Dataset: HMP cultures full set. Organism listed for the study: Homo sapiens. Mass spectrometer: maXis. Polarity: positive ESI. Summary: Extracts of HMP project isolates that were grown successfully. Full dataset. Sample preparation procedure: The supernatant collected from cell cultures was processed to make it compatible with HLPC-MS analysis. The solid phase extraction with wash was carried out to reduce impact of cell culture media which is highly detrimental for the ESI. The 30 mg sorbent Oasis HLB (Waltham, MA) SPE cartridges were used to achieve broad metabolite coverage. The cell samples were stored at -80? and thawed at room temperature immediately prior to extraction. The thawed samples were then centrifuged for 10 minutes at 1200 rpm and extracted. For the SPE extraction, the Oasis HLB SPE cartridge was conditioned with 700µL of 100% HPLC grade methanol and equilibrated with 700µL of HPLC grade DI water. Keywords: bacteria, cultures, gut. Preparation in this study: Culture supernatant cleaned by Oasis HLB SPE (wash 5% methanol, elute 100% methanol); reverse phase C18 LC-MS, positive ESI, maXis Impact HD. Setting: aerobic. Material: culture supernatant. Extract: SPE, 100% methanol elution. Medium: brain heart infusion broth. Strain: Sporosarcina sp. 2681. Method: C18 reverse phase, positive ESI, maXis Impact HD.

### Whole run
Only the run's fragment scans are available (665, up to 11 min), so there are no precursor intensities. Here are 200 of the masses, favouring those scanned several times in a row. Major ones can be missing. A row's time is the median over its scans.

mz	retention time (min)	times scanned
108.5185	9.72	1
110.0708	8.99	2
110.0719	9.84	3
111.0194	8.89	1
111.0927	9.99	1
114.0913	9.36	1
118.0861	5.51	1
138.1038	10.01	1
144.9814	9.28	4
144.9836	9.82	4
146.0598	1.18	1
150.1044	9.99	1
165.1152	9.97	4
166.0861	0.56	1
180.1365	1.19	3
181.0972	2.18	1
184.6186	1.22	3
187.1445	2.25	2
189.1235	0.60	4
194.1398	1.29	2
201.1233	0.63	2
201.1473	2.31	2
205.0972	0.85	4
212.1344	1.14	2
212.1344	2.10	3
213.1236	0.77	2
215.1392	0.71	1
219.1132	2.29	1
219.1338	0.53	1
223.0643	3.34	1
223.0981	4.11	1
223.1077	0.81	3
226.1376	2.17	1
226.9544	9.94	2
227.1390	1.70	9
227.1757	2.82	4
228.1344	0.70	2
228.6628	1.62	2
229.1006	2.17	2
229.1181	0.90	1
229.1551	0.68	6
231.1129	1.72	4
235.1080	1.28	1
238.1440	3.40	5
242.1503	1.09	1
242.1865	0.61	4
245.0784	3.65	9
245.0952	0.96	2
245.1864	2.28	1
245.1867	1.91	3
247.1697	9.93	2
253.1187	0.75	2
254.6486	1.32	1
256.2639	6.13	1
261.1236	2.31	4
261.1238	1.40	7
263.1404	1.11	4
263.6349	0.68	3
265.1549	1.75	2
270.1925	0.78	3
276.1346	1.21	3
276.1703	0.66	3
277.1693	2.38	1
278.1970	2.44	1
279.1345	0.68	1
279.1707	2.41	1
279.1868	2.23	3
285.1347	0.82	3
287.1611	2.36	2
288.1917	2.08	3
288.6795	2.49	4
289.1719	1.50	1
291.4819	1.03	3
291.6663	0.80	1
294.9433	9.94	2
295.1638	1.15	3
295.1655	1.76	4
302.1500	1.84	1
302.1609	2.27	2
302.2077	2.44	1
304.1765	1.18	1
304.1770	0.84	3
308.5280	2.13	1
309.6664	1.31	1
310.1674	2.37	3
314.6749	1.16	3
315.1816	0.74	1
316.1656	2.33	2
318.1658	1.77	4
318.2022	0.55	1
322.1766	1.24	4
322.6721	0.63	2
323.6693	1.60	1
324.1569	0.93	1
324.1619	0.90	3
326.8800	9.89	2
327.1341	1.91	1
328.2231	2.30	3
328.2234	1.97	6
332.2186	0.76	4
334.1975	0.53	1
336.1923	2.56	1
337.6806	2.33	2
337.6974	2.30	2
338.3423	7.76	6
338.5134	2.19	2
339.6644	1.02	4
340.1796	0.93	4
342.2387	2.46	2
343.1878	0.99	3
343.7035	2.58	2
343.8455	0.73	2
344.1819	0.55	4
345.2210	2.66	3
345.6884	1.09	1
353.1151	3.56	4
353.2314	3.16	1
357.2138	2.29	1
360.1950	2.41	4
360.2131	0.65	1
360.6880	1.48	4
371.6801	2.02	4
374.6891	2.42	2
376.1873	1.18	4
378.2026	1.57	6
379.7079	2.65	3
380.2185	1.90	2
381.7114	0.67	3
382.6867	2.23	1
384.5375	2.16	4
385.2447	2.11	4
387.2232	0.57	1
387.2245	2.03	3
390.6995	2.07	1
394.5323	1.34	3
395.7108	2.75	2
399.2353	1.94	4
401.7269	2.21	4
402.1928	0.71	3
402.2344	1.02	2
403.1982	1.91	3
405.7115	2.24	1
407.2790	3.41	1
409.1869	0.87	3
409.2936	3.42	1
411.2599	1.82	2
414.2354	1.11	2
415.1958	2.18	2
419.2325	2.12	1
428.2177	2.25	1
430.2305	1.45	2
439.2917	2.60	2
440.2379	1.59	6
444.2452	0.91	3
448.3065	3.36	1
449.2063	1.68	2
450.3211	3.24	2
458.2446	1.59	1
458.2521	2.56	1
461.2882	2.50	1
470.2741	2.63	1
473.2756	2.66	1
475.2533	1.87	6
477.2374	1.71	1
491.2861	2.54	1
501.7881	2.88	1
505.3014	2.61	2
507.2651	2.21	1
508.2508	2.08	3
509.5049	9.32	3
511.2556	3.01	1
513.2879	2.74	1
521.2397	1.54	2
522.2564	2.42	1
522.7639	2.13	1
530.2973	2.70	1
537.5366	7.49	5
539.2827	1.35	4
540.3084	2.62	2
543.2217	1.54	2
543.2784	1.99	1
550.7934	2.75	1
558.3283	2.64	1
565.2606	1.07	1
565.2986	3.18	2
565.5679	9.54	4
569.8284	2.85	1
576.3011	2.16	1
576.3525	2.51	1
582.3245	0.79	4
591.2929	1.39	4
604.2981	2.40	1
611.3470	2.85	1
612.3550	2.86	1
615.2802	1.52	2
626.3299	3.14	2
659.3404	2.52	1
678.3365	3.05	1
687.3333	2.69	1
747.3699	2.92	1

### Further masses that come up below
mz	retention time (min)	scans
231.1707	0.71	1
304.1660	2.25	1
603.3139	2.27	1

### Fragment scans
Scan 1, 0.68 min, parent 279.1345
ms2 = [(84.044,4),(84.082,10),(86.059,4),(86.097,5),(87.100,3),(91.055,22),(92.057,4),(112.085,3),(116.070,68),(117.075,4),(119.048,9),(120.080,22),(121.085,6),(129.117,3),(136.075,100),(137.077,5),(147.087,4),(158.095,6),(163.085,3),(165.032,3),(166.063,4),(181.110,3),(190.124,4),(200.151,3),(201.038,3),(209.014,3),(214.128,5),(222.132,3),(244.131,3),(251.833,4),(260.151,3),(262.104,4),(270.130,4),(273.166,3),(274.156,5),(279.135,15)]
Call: Level 3: C14H18N2O4 | [M+H]+ | tyrosyl-proline or isomer | Oc1ccc(CC(N)C(=O)N2CCCC2C(=O)O)cc1.
Peak assignments: 84.044: C4H6NO+; 86.097: C5H12N+; 91.055: C7H7+; 116.070: C5H10NO2+; 119.048: C8H7O+; 136.075: C8H10NO+; 279.135: precursor

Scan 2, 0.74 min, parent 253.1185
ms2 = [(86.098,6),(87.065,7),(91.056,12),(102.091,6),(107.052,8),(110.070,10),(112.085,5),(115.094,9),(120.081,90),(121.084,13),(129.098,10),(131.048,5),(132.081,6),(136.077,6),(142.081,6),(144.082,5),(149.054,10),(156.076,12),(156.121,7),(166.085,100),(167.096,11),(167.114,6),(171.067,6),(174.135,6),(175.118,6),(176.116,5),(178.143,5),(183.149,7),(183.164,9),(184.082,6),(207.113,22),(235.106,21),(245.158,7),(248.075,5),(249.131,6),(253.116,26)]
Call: Tentatively Ser-phe, NC(CO)C(=O)NC(Cc1ccccc1)C(=O)O or a related isomer (C12H16N2O4, [M+H]+). Estimated probability 0.58. Likely class: Carboxylic acids and derivatives.
Peak assignments: 102.091: C5H12NO+; 131.048: C9H7O+; 132.081: C9H10N+; 166.085: C9H12NO2+; 207.113: C11H15N2O2+; 235.106: C12H15N2O3+; 253.116: precursor
Structure candidates for C12H16N2O4 [M+H]+, most likely first: 32% Ser-phe, NC(CO)C(=O)NC(Cc1ccccc1)C(=O)O; 68% none of these

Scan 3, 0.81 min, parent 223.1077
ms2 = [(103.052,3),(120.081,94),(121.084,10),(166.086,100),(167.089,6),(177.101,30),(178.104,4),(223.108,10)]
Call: Putatively Glycyl-L-phenylalanine (C11H14N2O3, [M+H]+): NCC(=O)NC(Cc1ccccc1)C(=O)O. Class: Organic acids and derivatives / Carboxylic acids and derivatives.
Peak assignments: 166.086: C9H12NO2+; 177.101: C10H13N2O+; 223.108: precursor

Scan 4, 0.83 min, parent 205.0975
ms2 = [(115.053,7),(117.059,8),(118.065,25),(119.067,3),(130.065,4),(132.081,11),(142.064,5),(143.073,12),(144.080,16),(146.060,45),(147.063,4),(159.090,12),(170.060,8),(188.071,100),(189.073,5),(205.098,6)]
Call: [M+H]+, C11H12N2O2, NC(Cc1c[nH]c2ccccc12)C(=O)O, Tryptophan [level 2]. Compound class: Indoles and derivatives.
Peak assignments: 115.053: C9H7+; 118.065: C8H8N+; 130.065: C9H8N+ indolylmethyl (quinolinium); 132.081: C9H10N+; 142.064: C10H8N+; 143.073: C10H9N+•; 144.080: C10H10N+; 146.060: C9H8NO+; 159.090: C10H11N2+ tryptophan immonium; 170.060: C11H8NO+; 188.071: C11H10NO2+; 205.098: precursor

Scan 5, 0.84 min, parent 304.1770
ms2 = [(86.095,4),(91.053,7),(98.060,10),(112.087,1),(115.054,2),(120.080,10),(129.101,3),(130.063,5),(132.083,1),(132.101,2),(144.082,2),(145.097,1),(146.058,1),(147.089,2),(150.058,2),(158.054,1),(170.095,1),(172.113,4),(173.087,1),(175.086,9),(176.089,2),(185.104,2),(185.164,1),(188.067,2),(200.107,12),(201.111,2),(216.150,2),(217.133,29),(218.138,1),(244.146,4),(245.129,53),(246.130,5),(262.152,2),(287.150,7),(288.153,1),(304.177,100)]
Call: [M+H]+ of C15H21N5O2; probably N=C(N)NCCCC1NC(=O)C(Cc2ccccc2)NC1=O or a near isomer. Estimated probability 0.73. Likely class: Carboxylic acids and derivatives.
Peak assignments: 91.053: C7H7+; 98.060: C5H8NO+; 175.086: C10H11N2O+; 200.107: C13H14NO+; 217.133: C13H17N2O+; 245.129: C14H17N2O2+; 287.150: C15H19N4O2+; 304.177: precursor

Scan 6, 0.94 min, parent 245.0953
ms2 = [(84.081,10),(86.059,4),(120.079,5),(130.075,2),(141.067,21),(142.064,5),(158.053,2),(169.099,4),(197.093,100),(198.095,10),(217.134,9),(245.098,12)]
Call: Tentatively CSCCC1NC(=O)C2CC(O)CN2C1=O or a related isomer (C10H16N2O3S, [M+H]+). Estimated probability 0.60. Likely class: Carboxylic acids and derivatives.
Peak assignments: 84.081: C5H10N+; 86.059: C4H8NO+; 142.064: C10H8N+; 197.093: C9H13N2O3+

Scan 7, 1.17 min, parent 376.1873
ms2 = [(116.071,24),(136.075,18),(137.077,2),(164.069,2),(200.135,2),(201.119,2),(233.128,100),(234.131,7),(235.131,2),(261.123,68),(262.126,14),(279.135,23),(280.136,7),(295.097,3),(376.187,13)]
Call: [M+H]+ of C19H25N3O5; probably Pro-Tyr-Pro, O=C(NC(Cc1ccc(O)cc1)C(=O)N1CCCC1C(=O)O)C1CCCN1 or a near isomer. Estimated probability 0.73.
Peak assignments: 116.071: C5H10NO2+; 136.075: C8H10NO+; 233.128: C13H17N2O2+; 261.123: C14H17N2O3+; 376.187: precursor

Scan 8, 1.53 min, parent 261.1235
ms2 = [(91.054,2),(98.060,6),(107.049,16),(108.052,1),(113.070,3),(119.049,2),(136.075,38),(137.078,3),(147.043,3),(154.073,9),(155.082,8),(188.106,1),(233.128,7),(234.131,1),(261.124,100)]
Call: Tentative: cyclo(tyrosyl-prolyl) (C14H16N2O3, [M+H]+), O=C1C(Cc2ccc(O)cc2)N=C(O)C2CCCN12, or a close isomer.
Peak assignments: 91.054: C7H7+; 98.060: C5H8NO+; 107.049: C7H7O+; 113.070: C5H9N2O+; 119.049: C8H7O+; 136.075: C8H10NO+; 147.043: C9H7O2+; 154.073: C7H10N2O2+•; 155.082: C7H11N2O2+; 188.106: C12H14NO+; 233.128: C13H17N2O2+; 261.124: precursor

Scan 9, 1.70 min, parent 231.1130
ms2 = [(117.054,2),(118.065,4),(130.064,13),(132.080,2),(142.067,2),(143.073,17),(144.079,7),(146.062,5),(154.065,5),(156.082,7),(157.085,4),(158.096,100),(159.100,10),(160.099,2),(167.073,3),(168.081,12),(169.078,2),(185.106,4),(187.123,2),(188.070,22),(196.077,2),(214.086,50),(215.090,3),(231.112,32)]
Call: Neutral formula C13H14N2O2 ([M+H]+); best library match Tetrahydroharman-3-carboxylic acid, SMILES CC1NC(C(=O)O)Cc2c1[nH]c1ccccc21.
Peak assignments: 118.065: C8H8N+; 130.064: C9H8N+ indolylmethyl (quinolinium); 132.080: C9H10N+; 143.073: C10H9N+•; 154.065: C11H8N+; 158.096: C11H12N+; 168.081: C12H10N+; 185.106: C12H13N2+; 187.123: C12H15N2+; 188.070: C11H10NO2+; 214.086: C13H12NO2+; 231.112: precursor

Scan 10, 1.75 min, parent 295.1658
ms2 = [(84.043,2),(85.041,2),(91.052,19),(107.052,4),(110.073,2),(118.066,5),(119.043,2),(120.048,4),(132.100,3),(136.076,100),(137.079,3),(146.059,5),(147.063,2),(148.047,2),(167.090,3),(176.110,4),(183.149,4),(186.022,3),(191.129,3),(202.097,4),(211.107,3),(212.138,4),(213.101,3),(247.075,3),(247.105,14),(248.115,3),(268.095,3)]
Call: [M+H]+ of C15H22N2O4; probably H-Tyr-Leu-OH, CC(C)CC(NC(=O)C(N)Cc1ccc(O)cc1)C(=O)O or a near isomer. Estimated probability 0.83. Likely class: Carboxylic acids and derivatives.
Peak assignments: 136.076: C8H10NO+; 146.059: C9H8NO+

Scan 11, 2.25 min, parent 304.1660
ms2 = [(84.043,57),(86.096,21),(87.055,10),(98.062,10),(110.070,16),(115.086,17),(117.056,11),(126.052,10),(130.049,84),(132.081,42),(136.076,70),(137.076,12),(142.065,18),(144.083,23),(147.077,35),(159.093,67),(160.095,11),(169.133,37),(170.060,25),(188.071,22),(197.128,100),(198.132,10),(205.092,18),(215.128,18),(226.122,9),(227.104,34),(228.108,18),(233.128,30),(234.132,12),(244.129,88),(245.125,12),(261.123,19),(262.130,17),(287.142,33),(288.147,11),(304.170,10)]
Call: Tentatively Val-trp, CC(C)C(N)C(=O)NC(Cc1c[nH]c2ccccc12)C(=O)O or a related isomer (C16H21N3O3, [M+H]+). Estimated probability 0.69. Likely class: Carboxylic acids and derivatives.
Peak assignments: 84.043: C4H6NO+; 86.096: C5H12N+; 87.055: C3H7N2O+; 115.086: C5H11N2O+; 117.056: C5H9O3+; 130.049: C5H8NO3+; 132.081: C9H10N+; 136.076: C8H10NO+; 142.065: C10H8N+; 147.077: C5H11N2O3+; 169.133: C9H17N2O+; 170.060: C11H8NO+; 188.071: C11H10NO2+; 197.128: C10H17N2O2+; 215.128: C14H17NO+•; 226.122: C15H16NO+; 233.128: C13H17N2O2+; 261.123: C14H17N2O3+; 262.130: C14H18N2O3+•
Structure candidates for C16H21N3O3 [M+H]+, most likely first: 20% Val-trp, CC(C)C(N)C(=O)NC(Cc1c[nH]c2ccccc12)C(=O)O; 17% tryptophylvaline, CC(C)C(NC(=O)C(N)Cc1c[nH]c2ccccc12)C(=O)O; 63% none of these

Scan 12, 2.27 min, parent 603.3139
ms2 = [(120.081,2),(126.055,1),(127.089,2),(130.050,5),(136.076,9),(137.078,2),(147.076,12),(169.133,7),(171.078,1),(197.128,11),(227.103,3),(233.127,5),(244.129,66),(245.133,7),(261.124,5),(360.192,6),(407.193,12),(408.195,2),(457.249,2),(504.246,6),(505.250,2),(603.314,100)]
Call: [M+H]+ of C29H42N6O8; probably CC(C)C(N)C(=O)N1CCCC1C(=O)NC(Cc1ccc(O)cc1)C(=O)N1CCCC1C(=O)NC(CCC(N)=O)C(=O)O or a near isomer. Estimated probability 0.77. Likely class: Polypeptides.
Peak assignments: 130.050: C5H8NO3+; 136.076: C8H10NO+; 147.076: C5H11N2O3+; 169.133: C9H17N2O+; 197.128: C10H17N2O2+; 233.127: C13H17N2O2+; 244.129: C10H18N3O4+; 261.124: C14H17N2O3+

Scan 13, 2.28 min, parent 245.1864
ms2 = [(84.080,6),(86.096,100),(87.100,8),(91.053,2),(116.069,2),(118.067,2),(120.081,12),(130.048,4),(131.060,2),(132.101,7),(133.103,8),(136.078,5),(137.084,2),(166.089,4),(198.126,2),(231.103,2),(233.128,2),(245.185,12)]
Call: [M+H]+ of C12H24N2O3; probably H-Ile-Leu-OH, CCC(C)C(N)C(=O)NC(CC(C)C)C(=O)O or a near isomer. Estimated probability 0.76. Likely class: Carboxylic acids and derivatives.
Peak assignments: 84.080: C5H10N+; 86.096: C5H12N+; 132.101: C6H14NO2+; 245.185: precursor

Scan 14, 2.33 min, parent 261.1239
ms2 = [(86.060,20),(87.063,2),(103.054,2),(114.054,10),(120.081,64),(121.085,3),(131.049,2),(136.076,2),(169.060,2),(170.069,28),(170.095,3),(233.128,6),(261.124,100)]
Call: Formula C14H16N2O3, ion [M+H]+. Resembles cyclo(Phe-4-Hyp) (O=C1NC(Cc2ccccc2)C(=O)N2CC(O)CC12) but not peak for peak; possibly an isomer. Compound class: Organic acids and derivatives > Carboxylic acids and derivatives.
Peak assignments: 103.054: C8H7+; 114.054: C5H8NO2+; 131.049: C9H7O+; 170.069: C7H10N2O3+•; 233.128: C13H17N2O2+; 261.124: precursor

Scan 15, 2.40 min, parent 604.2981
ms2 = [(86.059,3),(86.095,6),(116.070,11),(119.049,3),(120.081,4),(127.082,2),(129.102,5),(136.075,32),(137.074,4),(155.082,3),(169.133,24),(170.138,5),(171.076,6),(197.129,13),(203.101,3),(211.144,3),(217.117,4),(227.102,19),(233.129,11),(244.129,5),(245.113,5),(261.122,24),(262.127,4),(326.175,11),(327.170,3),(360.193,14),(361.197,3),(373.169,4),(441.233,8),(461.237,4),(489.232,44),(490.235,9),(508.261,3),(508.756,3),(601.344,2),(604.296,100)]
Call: [M+H]+ of C29H41N5O9; probably beta-casochemotide-1, CC(C)C(NC(=O)C1CCCN1C(=O)C(N)Cc1ccc(O)cc1)C(=O)NC(CCC(=O)O)C(=O)N1CCCC1C(=O)O or a near isomer. Estimated probability 0.75. Likely class: Polypeptides.
Peak assignments: 86.059: C4H8NO+; 116.070: C5H10NO2+; 119.049: C8H7O+; 129.102: C6H13N2O+; 136.075: C8H10NO+; 155.082: C7H11N2O2+; 169.133: C9H17N2O+; 171.076: C7H11N2O3+; 197.129: C10H17N2O2+; 203.101: C8H15N2O4+; 211.144: C11H19N2O2+; 217.117: C9H17N2O4+; 227.102: C10H15N2O4+; 233.129: C13H17N2O2+; 244.129: C10H18N3O4+; 245.113: C10H17N2O5+; 261.122: C14H17N2O3+; 326.175: C20H24NO3+; 327.170: C19H23N2O3+; 373.169: C15H25N4O7+; 441.233: C20H33N4O7+; 461.237: C23H33N4O6+; 489.232: C24H33N4O7+; 508.261: C25H38N3O8+; 604.296: precursor

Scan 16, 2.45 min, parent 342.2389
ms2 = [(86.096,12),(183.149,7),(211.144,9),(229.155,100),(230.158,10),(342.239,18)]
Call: Level 2: diprotin A | C17H31N3O4 | [M+H]+ | CCC(C)C(N)C(=O)N1CCCC1C(=O)NC(C(=O)O)C(C)CC No standard was run, so an isomer is possible.
Peak assignments: 86.096: C5H12N+; 183.149: C10H19N2O+; 211.144: C11H19N2O2+; 229.155: C11H21N2O3+; 342.239: precursor

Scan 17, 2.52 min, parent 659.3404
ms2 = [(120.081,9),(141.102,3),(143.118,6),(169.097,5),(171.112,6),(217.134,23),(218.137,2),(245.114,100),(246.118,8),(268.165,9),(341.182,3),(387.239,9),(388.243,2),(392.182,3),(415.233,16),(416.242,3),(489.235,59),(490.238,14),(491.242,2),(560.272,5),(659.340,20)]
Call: [M+H]+ of C32H46N6O9; probably CC(NC(=O)C(N)C(C)C)C(=O)N1CCCC1C(=O)NC(Cc1ccccc1)C(=O)N1CCCC1C(=O)NC(CCC(=O)O)C(=O)O or a near isomer. Estimated probability 0.78. Likely class: Carboxylic acids and derivatives.
Peak assignments: 143.118: C7H15N2O+; 169.097: C8H13N2O2+; 171.112: C8H15N2O2+; 217.134: C13H17N2O+; 268.165: C13H22N3O3+; 560.272: C27H38N5O8+; 659.340: precursor

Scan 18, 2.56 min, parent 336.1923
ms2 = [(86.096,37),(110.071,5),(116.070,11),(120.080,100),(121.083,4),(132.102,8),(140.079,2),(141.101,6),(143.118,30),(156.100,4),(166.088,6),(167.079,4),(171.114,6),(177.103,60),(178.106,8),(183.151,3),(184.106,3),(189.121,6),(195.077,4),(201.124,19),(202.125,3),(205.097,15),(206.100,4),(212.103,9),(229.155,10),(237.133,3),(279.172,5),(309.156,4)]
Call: Tentatively Gly-Leu-Phe, CC(C)CC(NC(=O)CN)C(=O)NC(Cc1ccccc1)C(=O)O or a related isomer (C17H25N3O4, [M+H]+). Estimated probability 0.51.
Peak assignments: 86.096: C5H12N+; 110.071: C5H8N3+; 116.070: C5H10NO2+; 132.102: C6H14NO2+; 141.101: C7H13N2O+; 143.118: C7H15N2O+; 171.114: C8H15N2O2+; 177.103: C10H13N2O+; 201.124: C9H17N2O3+; 205.097: C11H13N2O2+; 212.103: C9H14N3O3+; 229.155: C11H21N2O3+
Structure candidates for C17H25N3O4 [M+H]+, most likely first: 29% Gly-Leu-Phe, CC(C)CC(NC(=O)CN)C(=O)NC(Cc1ccccc1)C(=O)O; 5% Gly-Phe-Leu, CC(C)CC(NC(=O)C(Cc1ccccc1)NC(=O)CN)C(=O)O; 5% Gly-Phe-Ile, CCC(C)C(NC(=O)C(Cc1ccccc1)NC(=O)CN)C(=O)O; 5% Gly-Ile-Phe, CCC(C)C(NC(=O)CN)C(=O)NC(Cc1ccccc1)C(=O)O; 56% none of these

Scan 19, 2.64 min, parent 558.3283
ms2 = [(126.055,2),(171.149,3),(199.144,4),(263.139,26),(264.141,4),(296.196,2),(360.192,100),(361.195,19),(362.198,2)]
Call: [M+H]+ of C29H43N5O6; probably CC(C)C(N)C(=O)NC(C(=O)N1CCCC1C(=O)N1CCCC1C(=O)NC(Cc1ccccc1)C(=O)O)C(C)C or a near isomer. Estimated probability 0.78. Likely class: Polypeptides.
Peak assignments: 263.139: C14H19N2O3+; 360.192: C19H26N3O4+

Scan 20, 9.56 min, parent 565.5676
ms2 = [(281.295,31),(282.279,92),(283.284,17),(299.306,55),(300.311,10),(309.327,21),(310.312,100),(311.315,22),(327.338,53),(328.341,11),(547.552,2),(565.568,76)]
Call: [M+H]+ of C36H72N2O2; probably N-[2-(hexadecanoylamino)ethyl]octadecanamide, CCCCCCCCCCCCCCCCCC(=O)NCCNC(=O)CCCCCCCCCCCCCCC or a near isomer. Estimated probability 0.73. Likely class: Fatty Acyls.
Peak assignments: 281.295: C18H37N2+; 282.279: C18H36NO+; 299.306: C18H39N2O+; 309.327: C20H41N2+; 310.312: C20H40NO+; 327.338: C20H43N2O+; 565.568: precursor

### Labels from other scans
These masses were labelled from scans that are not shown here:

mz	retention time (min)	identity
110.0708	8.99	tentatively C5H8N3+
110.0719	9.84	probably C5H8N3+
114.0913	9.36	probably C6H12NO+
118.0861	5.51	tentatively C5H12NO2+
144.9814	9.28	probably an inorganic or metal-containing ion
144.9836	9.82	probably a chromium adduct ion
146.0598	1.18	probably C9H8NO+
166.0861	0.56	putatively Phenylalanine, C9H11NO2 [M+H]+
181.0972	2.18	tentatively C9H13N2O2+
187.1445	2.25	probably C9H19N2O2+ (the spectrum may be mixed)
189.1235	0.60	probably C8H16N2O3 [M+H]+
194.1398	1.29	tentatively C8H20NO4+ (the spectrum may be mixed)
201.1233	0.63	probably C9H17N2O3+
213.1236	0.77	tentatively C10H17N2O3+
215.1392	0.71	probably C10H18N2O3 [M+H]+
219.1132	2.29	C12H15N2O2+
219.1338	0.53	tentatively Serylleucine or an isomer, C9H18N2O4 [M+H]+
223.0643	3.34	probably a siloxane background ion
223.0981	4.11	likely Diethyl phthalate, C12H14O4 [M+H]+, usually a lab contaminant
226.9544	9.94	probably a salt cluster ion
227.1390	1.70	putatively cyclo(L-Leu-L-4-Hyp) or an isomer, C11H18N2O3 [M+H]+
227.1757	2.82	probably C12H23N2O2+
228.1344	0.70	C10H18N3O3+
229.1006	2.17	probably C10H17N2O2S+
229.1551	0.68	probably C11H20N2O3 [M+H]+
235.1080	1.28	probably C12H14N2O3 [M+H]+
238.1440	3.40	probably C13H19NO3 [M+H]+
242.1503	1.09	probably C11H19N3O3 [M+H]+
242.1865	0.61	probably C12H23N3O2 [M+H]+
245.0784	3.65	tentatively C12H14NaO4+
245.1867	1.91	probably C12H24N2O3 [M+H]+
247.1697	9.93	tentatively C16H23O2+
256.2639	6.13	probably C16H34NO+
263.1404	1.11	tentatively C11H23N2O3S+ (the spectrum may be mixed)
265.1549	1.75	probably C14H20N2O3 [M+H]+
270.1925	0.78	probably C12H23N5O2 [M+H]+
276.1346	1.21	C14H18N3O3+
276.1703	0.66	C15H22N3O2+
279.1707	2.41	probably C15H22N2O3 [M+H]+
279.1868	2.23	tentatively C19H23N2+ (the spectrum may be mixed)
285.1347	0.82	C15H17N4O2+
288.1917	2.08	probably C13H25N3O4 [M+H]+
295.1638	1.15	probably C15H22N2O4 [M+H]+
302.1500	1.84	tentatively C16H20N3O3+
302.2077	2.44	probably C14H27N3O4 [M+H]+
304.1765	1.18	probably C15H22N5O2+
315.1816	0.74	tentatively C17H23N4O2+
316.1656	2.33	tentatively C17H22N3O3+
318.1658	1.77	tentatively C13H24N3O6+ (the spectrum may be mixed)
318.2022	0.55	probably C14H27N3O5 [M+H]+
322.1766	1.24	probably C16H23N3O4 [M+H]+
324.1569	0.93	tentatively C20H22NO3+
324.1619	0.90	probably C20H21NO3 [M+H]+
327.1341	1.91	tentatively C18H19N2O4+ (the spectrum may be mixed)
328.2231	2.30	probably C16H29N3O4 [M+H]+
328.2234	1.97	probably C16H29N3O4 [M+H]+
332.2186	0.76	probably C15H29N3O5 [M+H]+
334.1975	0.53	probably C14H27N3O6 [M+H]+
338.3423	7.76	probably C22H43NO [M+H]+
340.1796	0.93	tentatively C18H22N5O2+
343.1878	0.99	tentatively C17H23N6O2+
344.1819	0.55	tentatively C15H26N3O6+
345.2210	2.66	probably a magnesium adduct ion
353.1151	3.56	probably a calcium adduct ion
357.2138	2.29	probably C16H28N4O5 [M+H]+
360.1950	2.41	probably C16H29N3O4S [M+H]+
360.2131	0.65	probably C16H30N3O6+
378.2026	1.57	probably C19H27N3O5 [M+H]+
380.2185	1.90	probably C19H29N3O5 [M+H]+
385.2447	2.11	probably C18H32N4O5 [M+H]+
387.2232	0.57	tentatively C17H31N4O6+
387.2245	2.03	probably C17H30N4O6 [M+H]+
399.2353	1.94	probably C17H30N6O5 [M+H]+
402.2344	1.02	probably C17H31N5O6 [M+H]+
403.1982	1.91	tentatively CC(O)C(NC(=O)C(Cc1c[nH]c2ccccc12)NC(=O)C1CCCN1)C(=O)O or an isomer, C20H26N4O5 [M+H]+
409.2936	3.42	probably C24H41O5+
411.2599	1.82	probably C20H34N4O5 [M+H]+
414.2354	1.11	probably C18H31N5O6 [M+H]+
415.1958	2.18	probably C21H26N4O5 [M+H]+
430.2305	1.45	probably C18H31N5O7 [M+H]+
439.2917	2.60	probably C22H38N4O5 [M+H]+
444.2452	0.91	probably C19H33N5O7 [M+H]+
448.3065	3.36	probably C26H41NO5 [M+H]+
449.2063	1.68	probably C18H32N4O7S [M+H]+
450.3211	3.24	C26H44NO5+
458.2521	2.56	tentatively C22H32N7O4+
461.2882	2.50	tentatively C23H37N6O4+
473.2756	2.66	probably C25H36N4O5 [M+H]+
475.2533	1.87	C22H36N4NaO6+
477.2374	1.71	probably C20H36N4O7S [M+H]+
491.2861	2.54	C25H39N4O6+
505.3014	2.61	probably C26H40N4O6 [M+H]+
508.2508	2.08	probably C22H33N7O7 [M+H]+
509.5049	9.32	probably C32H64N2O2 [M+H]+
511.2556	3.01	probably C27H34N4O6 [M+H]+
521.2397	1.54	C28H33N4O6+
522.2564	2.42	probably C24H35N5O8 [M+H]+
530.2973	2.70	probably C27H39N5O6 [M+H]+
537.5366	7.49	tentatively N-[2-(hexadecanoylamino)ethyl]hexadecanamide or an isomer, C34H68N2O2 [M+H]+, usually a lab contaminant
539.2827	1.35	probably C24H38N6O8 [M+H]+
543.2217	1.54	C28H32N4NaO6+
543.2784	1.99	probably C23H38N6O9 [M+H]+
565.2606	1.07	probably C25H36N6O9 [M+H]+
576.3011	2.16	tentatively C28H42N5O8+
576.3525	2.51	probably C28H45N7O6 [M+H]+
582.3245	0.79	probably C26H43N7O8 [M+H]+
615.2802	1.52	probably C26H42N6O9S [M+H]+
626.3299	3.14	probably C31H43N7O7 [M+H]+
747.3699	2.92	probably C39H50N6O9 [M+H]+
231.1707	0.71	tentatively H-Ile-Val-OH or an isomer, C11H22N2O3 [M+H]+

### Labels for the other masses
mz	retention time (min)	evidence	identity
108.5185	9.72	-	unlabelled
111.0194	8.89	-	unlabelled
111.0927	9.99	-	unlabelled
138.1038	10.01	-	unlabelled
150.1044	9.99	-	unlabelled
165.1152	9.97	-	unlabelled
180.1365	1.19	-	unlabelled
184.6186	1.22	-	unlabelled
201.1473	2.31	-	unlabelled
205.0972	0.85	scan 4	putatively Tryptophan, C11H12N2O2 [M+H]+
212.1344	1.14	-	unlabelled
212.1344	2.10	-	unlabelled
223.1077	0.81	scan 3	putatively Glycyl-L-phenylalanine, C11H14N2O3 [M+H]+
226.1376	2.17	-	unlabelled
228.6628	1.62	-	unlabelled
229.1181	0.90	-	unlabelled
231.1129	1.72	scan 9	putatively Tetrahydroharman-3-carboxylic acid, C13H14N2O2 [M+H]+
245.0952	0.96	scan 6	tentatively CSCCC1NC(=O)C2CC(O)CN2C1=O or an isomer, C10H16N2O3S [M+H]+
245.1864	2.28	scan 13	likely H-Ile-Leu-OH or an isomer, C12H24N2O3 [M+H]+
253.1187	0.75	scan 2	tentatively Ser-phe or an isomer, C12H16N2O4 [M+H]+
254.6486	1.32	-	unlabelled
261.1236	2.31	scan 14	tentatively cyclo(Phe-4-Hyp) or an isomer, C14H16N2O3 [M+H]+
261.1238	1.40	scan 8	tentatively cyclo(tyrosyl-prolyl) or an isomer, C14H16N2O3 [M+H]+
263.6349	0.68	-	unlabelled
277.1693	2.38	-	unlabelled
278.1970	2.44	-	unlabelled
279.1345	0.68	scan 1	tentatively tyrosyl-proline or an isomer, C14H18N2O4 [M+H]+
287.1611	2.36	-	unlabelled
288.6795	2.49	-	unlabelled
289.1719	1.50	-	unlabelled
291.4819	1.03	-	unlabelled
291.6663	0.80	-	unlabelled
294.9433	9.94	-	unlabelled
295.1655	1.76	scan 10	likely H-Tyr-Leu-OH or an isomer, C15H22N2O4 [M+H]+
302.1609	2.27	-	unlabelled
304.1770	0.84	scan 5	likely N=C(N)NCCCC1NC(=O)C(Cc2ccccc2)NC1=O or an isomer, C15H21N5O2 [M+H]+
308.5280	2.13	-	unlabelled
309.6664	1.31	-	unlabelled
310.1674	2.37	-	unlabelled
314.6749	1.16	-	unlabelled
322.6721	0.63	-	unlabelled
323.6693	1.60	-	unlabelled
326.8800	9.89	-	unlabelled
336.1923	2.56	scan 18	tentatively Gly-Leu-Phe or an isomer, C17H25N3O4 [M+H]+
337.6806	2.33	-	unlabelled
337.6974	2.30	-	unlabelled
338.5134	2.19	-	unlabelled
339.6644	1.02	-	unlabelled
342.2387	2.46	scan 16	putatively diprotin A or an isomer, C17H31N3O4 [M+H]+
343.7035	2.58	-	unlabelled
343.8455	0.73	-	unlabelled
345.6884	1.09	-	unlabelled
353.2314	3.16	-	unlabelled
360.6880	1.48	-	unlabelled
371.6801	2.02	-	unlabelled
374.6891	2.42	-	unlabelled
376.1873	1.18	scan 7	likely Pro-Tyr-Pro or an isomer, C19H25N3O5 [M+H]+
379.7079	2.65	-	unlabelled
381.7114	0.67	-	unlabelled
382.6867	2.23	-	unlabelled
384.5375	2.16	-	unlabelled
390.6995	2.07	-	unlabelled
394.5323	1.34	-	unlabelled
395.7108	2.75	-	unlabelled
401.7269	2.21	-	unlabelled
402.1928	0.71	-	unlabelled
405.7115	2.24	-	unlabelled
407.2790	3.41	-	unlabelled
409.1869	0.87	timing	probably [2M+H]+ of the molecule that gives 205.0972 (putatively Tryptophan)
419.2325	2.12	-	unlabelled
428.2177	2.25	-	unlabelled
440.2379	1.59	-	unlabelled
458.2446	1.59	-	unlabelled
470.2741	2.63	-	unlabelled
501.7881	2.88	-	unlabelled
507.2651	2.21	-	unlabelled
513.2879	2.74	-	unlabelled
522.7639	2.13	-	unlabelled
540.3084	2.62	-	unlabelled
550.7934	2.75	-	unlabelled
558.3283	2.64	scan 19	likely CC(C)C(N)C(=O)NC(C(=O)N1CCCC1C(=O)N1CCCC1C(=O)NC(Cc1ccccc1)C(=O)O)C(C)C or an isomer, C29H43N5O6 [M+H]+
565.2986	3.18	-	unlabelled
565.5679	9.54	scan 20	likely N-[2-(hexadecanoylamino)ethyl]octadecanamide or an isomer, C36H72N2O2 [M+H]+, usually a lab contaminant
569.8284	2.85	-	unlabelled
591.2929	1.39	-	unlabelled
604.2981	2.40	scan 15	likely beta-casochemotide-1 or an isomer, C29H41N5O9 [M+H]+
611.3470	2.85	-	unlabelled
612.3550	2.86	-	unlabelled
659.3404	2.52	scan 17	likely CC(NC(=O)C(N)C(C)C)C(=O)N1CCCC1C(=O)NC(Cc1ccccc1)C(=O)N1CCCC1C(=O)NC(CCC(=O)O)C(=O)O or an isomer, C32H46N6O9 [M+H]+
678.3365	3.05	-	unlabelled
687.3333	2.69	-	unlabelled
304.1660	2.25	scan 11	tentatively Val-trp or an isomer, C16H21N3O3 [M+H]+
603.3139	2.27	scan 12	likely CC(C)C(N)C(=O)N1CCCC1C(=O)NC(Cc1ccc(O)cc1)C(=O)N1CCCC1C(=O)NC(CCC(N)=O)C(=O)O or an isomer, C29H42N6O8 [M+H]+

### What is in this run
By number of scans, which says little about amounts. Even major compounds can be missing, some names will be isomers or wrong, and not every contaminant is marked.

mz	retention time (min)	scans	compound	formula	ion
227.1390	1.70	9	putatively cyclo(L-Leu-L-4-Hyp) or an isomer	C11H18N2O3	[M+H]+
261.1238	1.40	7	tentatively cyclo(tyrosyl-prolyl) or an isomer	C14H16N2O3	[M+H]+
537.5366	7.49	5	tentatively N-[2-(hexadecanoylamino)ethyl]hexadecanamide or an isomer, usually a lab contaminant	C34H68N2O2	[M+H]+
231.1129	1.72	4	putatively Tetrahydroharman-3-carboxylic acid	C13H14N2O2	[M+H]+
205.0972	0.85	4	putatively Tryptophan	C11H12N2O2	[M+H]+
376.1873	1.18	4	likely Pro-Tyr-Pro or an isomer	C19H25N3O5	[M+H]+
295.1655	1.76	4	likely H-Tyr-Leu-OH or an isomer	C15H22N2O4	[M+H]+
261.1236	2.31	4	tentatively cyclo(Phe-4-Hyp) or an isomer	C14H16N2O3	[M+H]+
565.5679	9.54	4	likely N-[2-(hexadecanoylamino)ethyl]octadecanamide or an isomer, usually a lab contaminant	C36H72N2O2	[M+H]+
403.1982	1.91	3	tentatively CC(O)C(NC(=O)C(Cc1c[nH]c2ccccc12)NC(=O)C1CCCN1)C(=O)O or an isomer	C20H26N4O5	[M+H]+
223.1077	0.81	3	putatively Glycyl-L-phenylalanine	C11H14N2O3	[M+H]+
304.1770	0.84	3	likely N=C(N)NCCCC1NC(=O)C(Cc2ccccc2)NC1=O or an isomer	C15H21N5O2	[M+H]+
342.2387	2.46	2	putatively diprotin A or an isomer	C17H31N3O4	[M+H]+
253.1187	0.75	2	tentatively Ser-phe or an isomer	C12H16N2O4	[M+H]+
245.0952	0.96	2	tentatively CSCCC1NC(=O)C2CC(O)CN2C1=O or an isomer	C10H16N2O3S	[M+H]+
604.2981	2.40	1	likely beta-casochemotide-1 or an isomer	C29H41N5O9	[M+H]+
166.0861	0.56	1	putatively Phenylalanine	C9H11NO2	[M+H]+
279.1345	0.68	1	tentatively tyrosyl-proline or an isomer	C14H18N2O4	[M+H]+
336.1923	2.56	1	tentatively Gly-Leu-Phe or an isomer	C17H25N3O4	[M+H]+
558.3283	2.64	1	likely CC(C)C(N)C(=O)NC(C(=O)N1CCCC1C(=O)N1CCCC1C(=O)NC(Cc1ccccc1)C(=O)O)C(C)C or an isomer	C29H43N5O6	[M+H]+
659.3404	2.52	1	likely CC(NC(=O)C(N)C(C)C)C(=O)N1CCCC1C(=O)NC(Cc1ccccc1)C(=O)N1CCCC1C(=O)NC(CCC(=O)O)C(=O)O or an isomer	C32H46N6O9	[M+H]+
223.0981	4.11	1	likely Diethyl phthalate, usually a lab contaminant	C12H14O4	[M+H]+
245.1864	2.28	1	likely H-Ile-Leu-OH or an isomer	C12H24N2O3	[M+H]+
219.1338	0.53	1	tentatively Serylleucine or an isomer	C9H18N2O4	[M+H]+
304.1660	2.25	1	tentatively Val-trp or an isomer	C16H21N3O3	[M+H]+
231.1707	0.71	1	tentatively H-Ile-Val-OH or an isomer	C11H22N2O3	[M+H]+
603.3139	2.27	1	likely CC(C)C(N)C(=O)N1CCCC1C(=O)NC(Cc1ccc(O)cc1)C(=O)N1CCCC1C(=O)NC(CCC(N)=O)C(=O)O or an isomer	C29H42N6O8	[M+H]+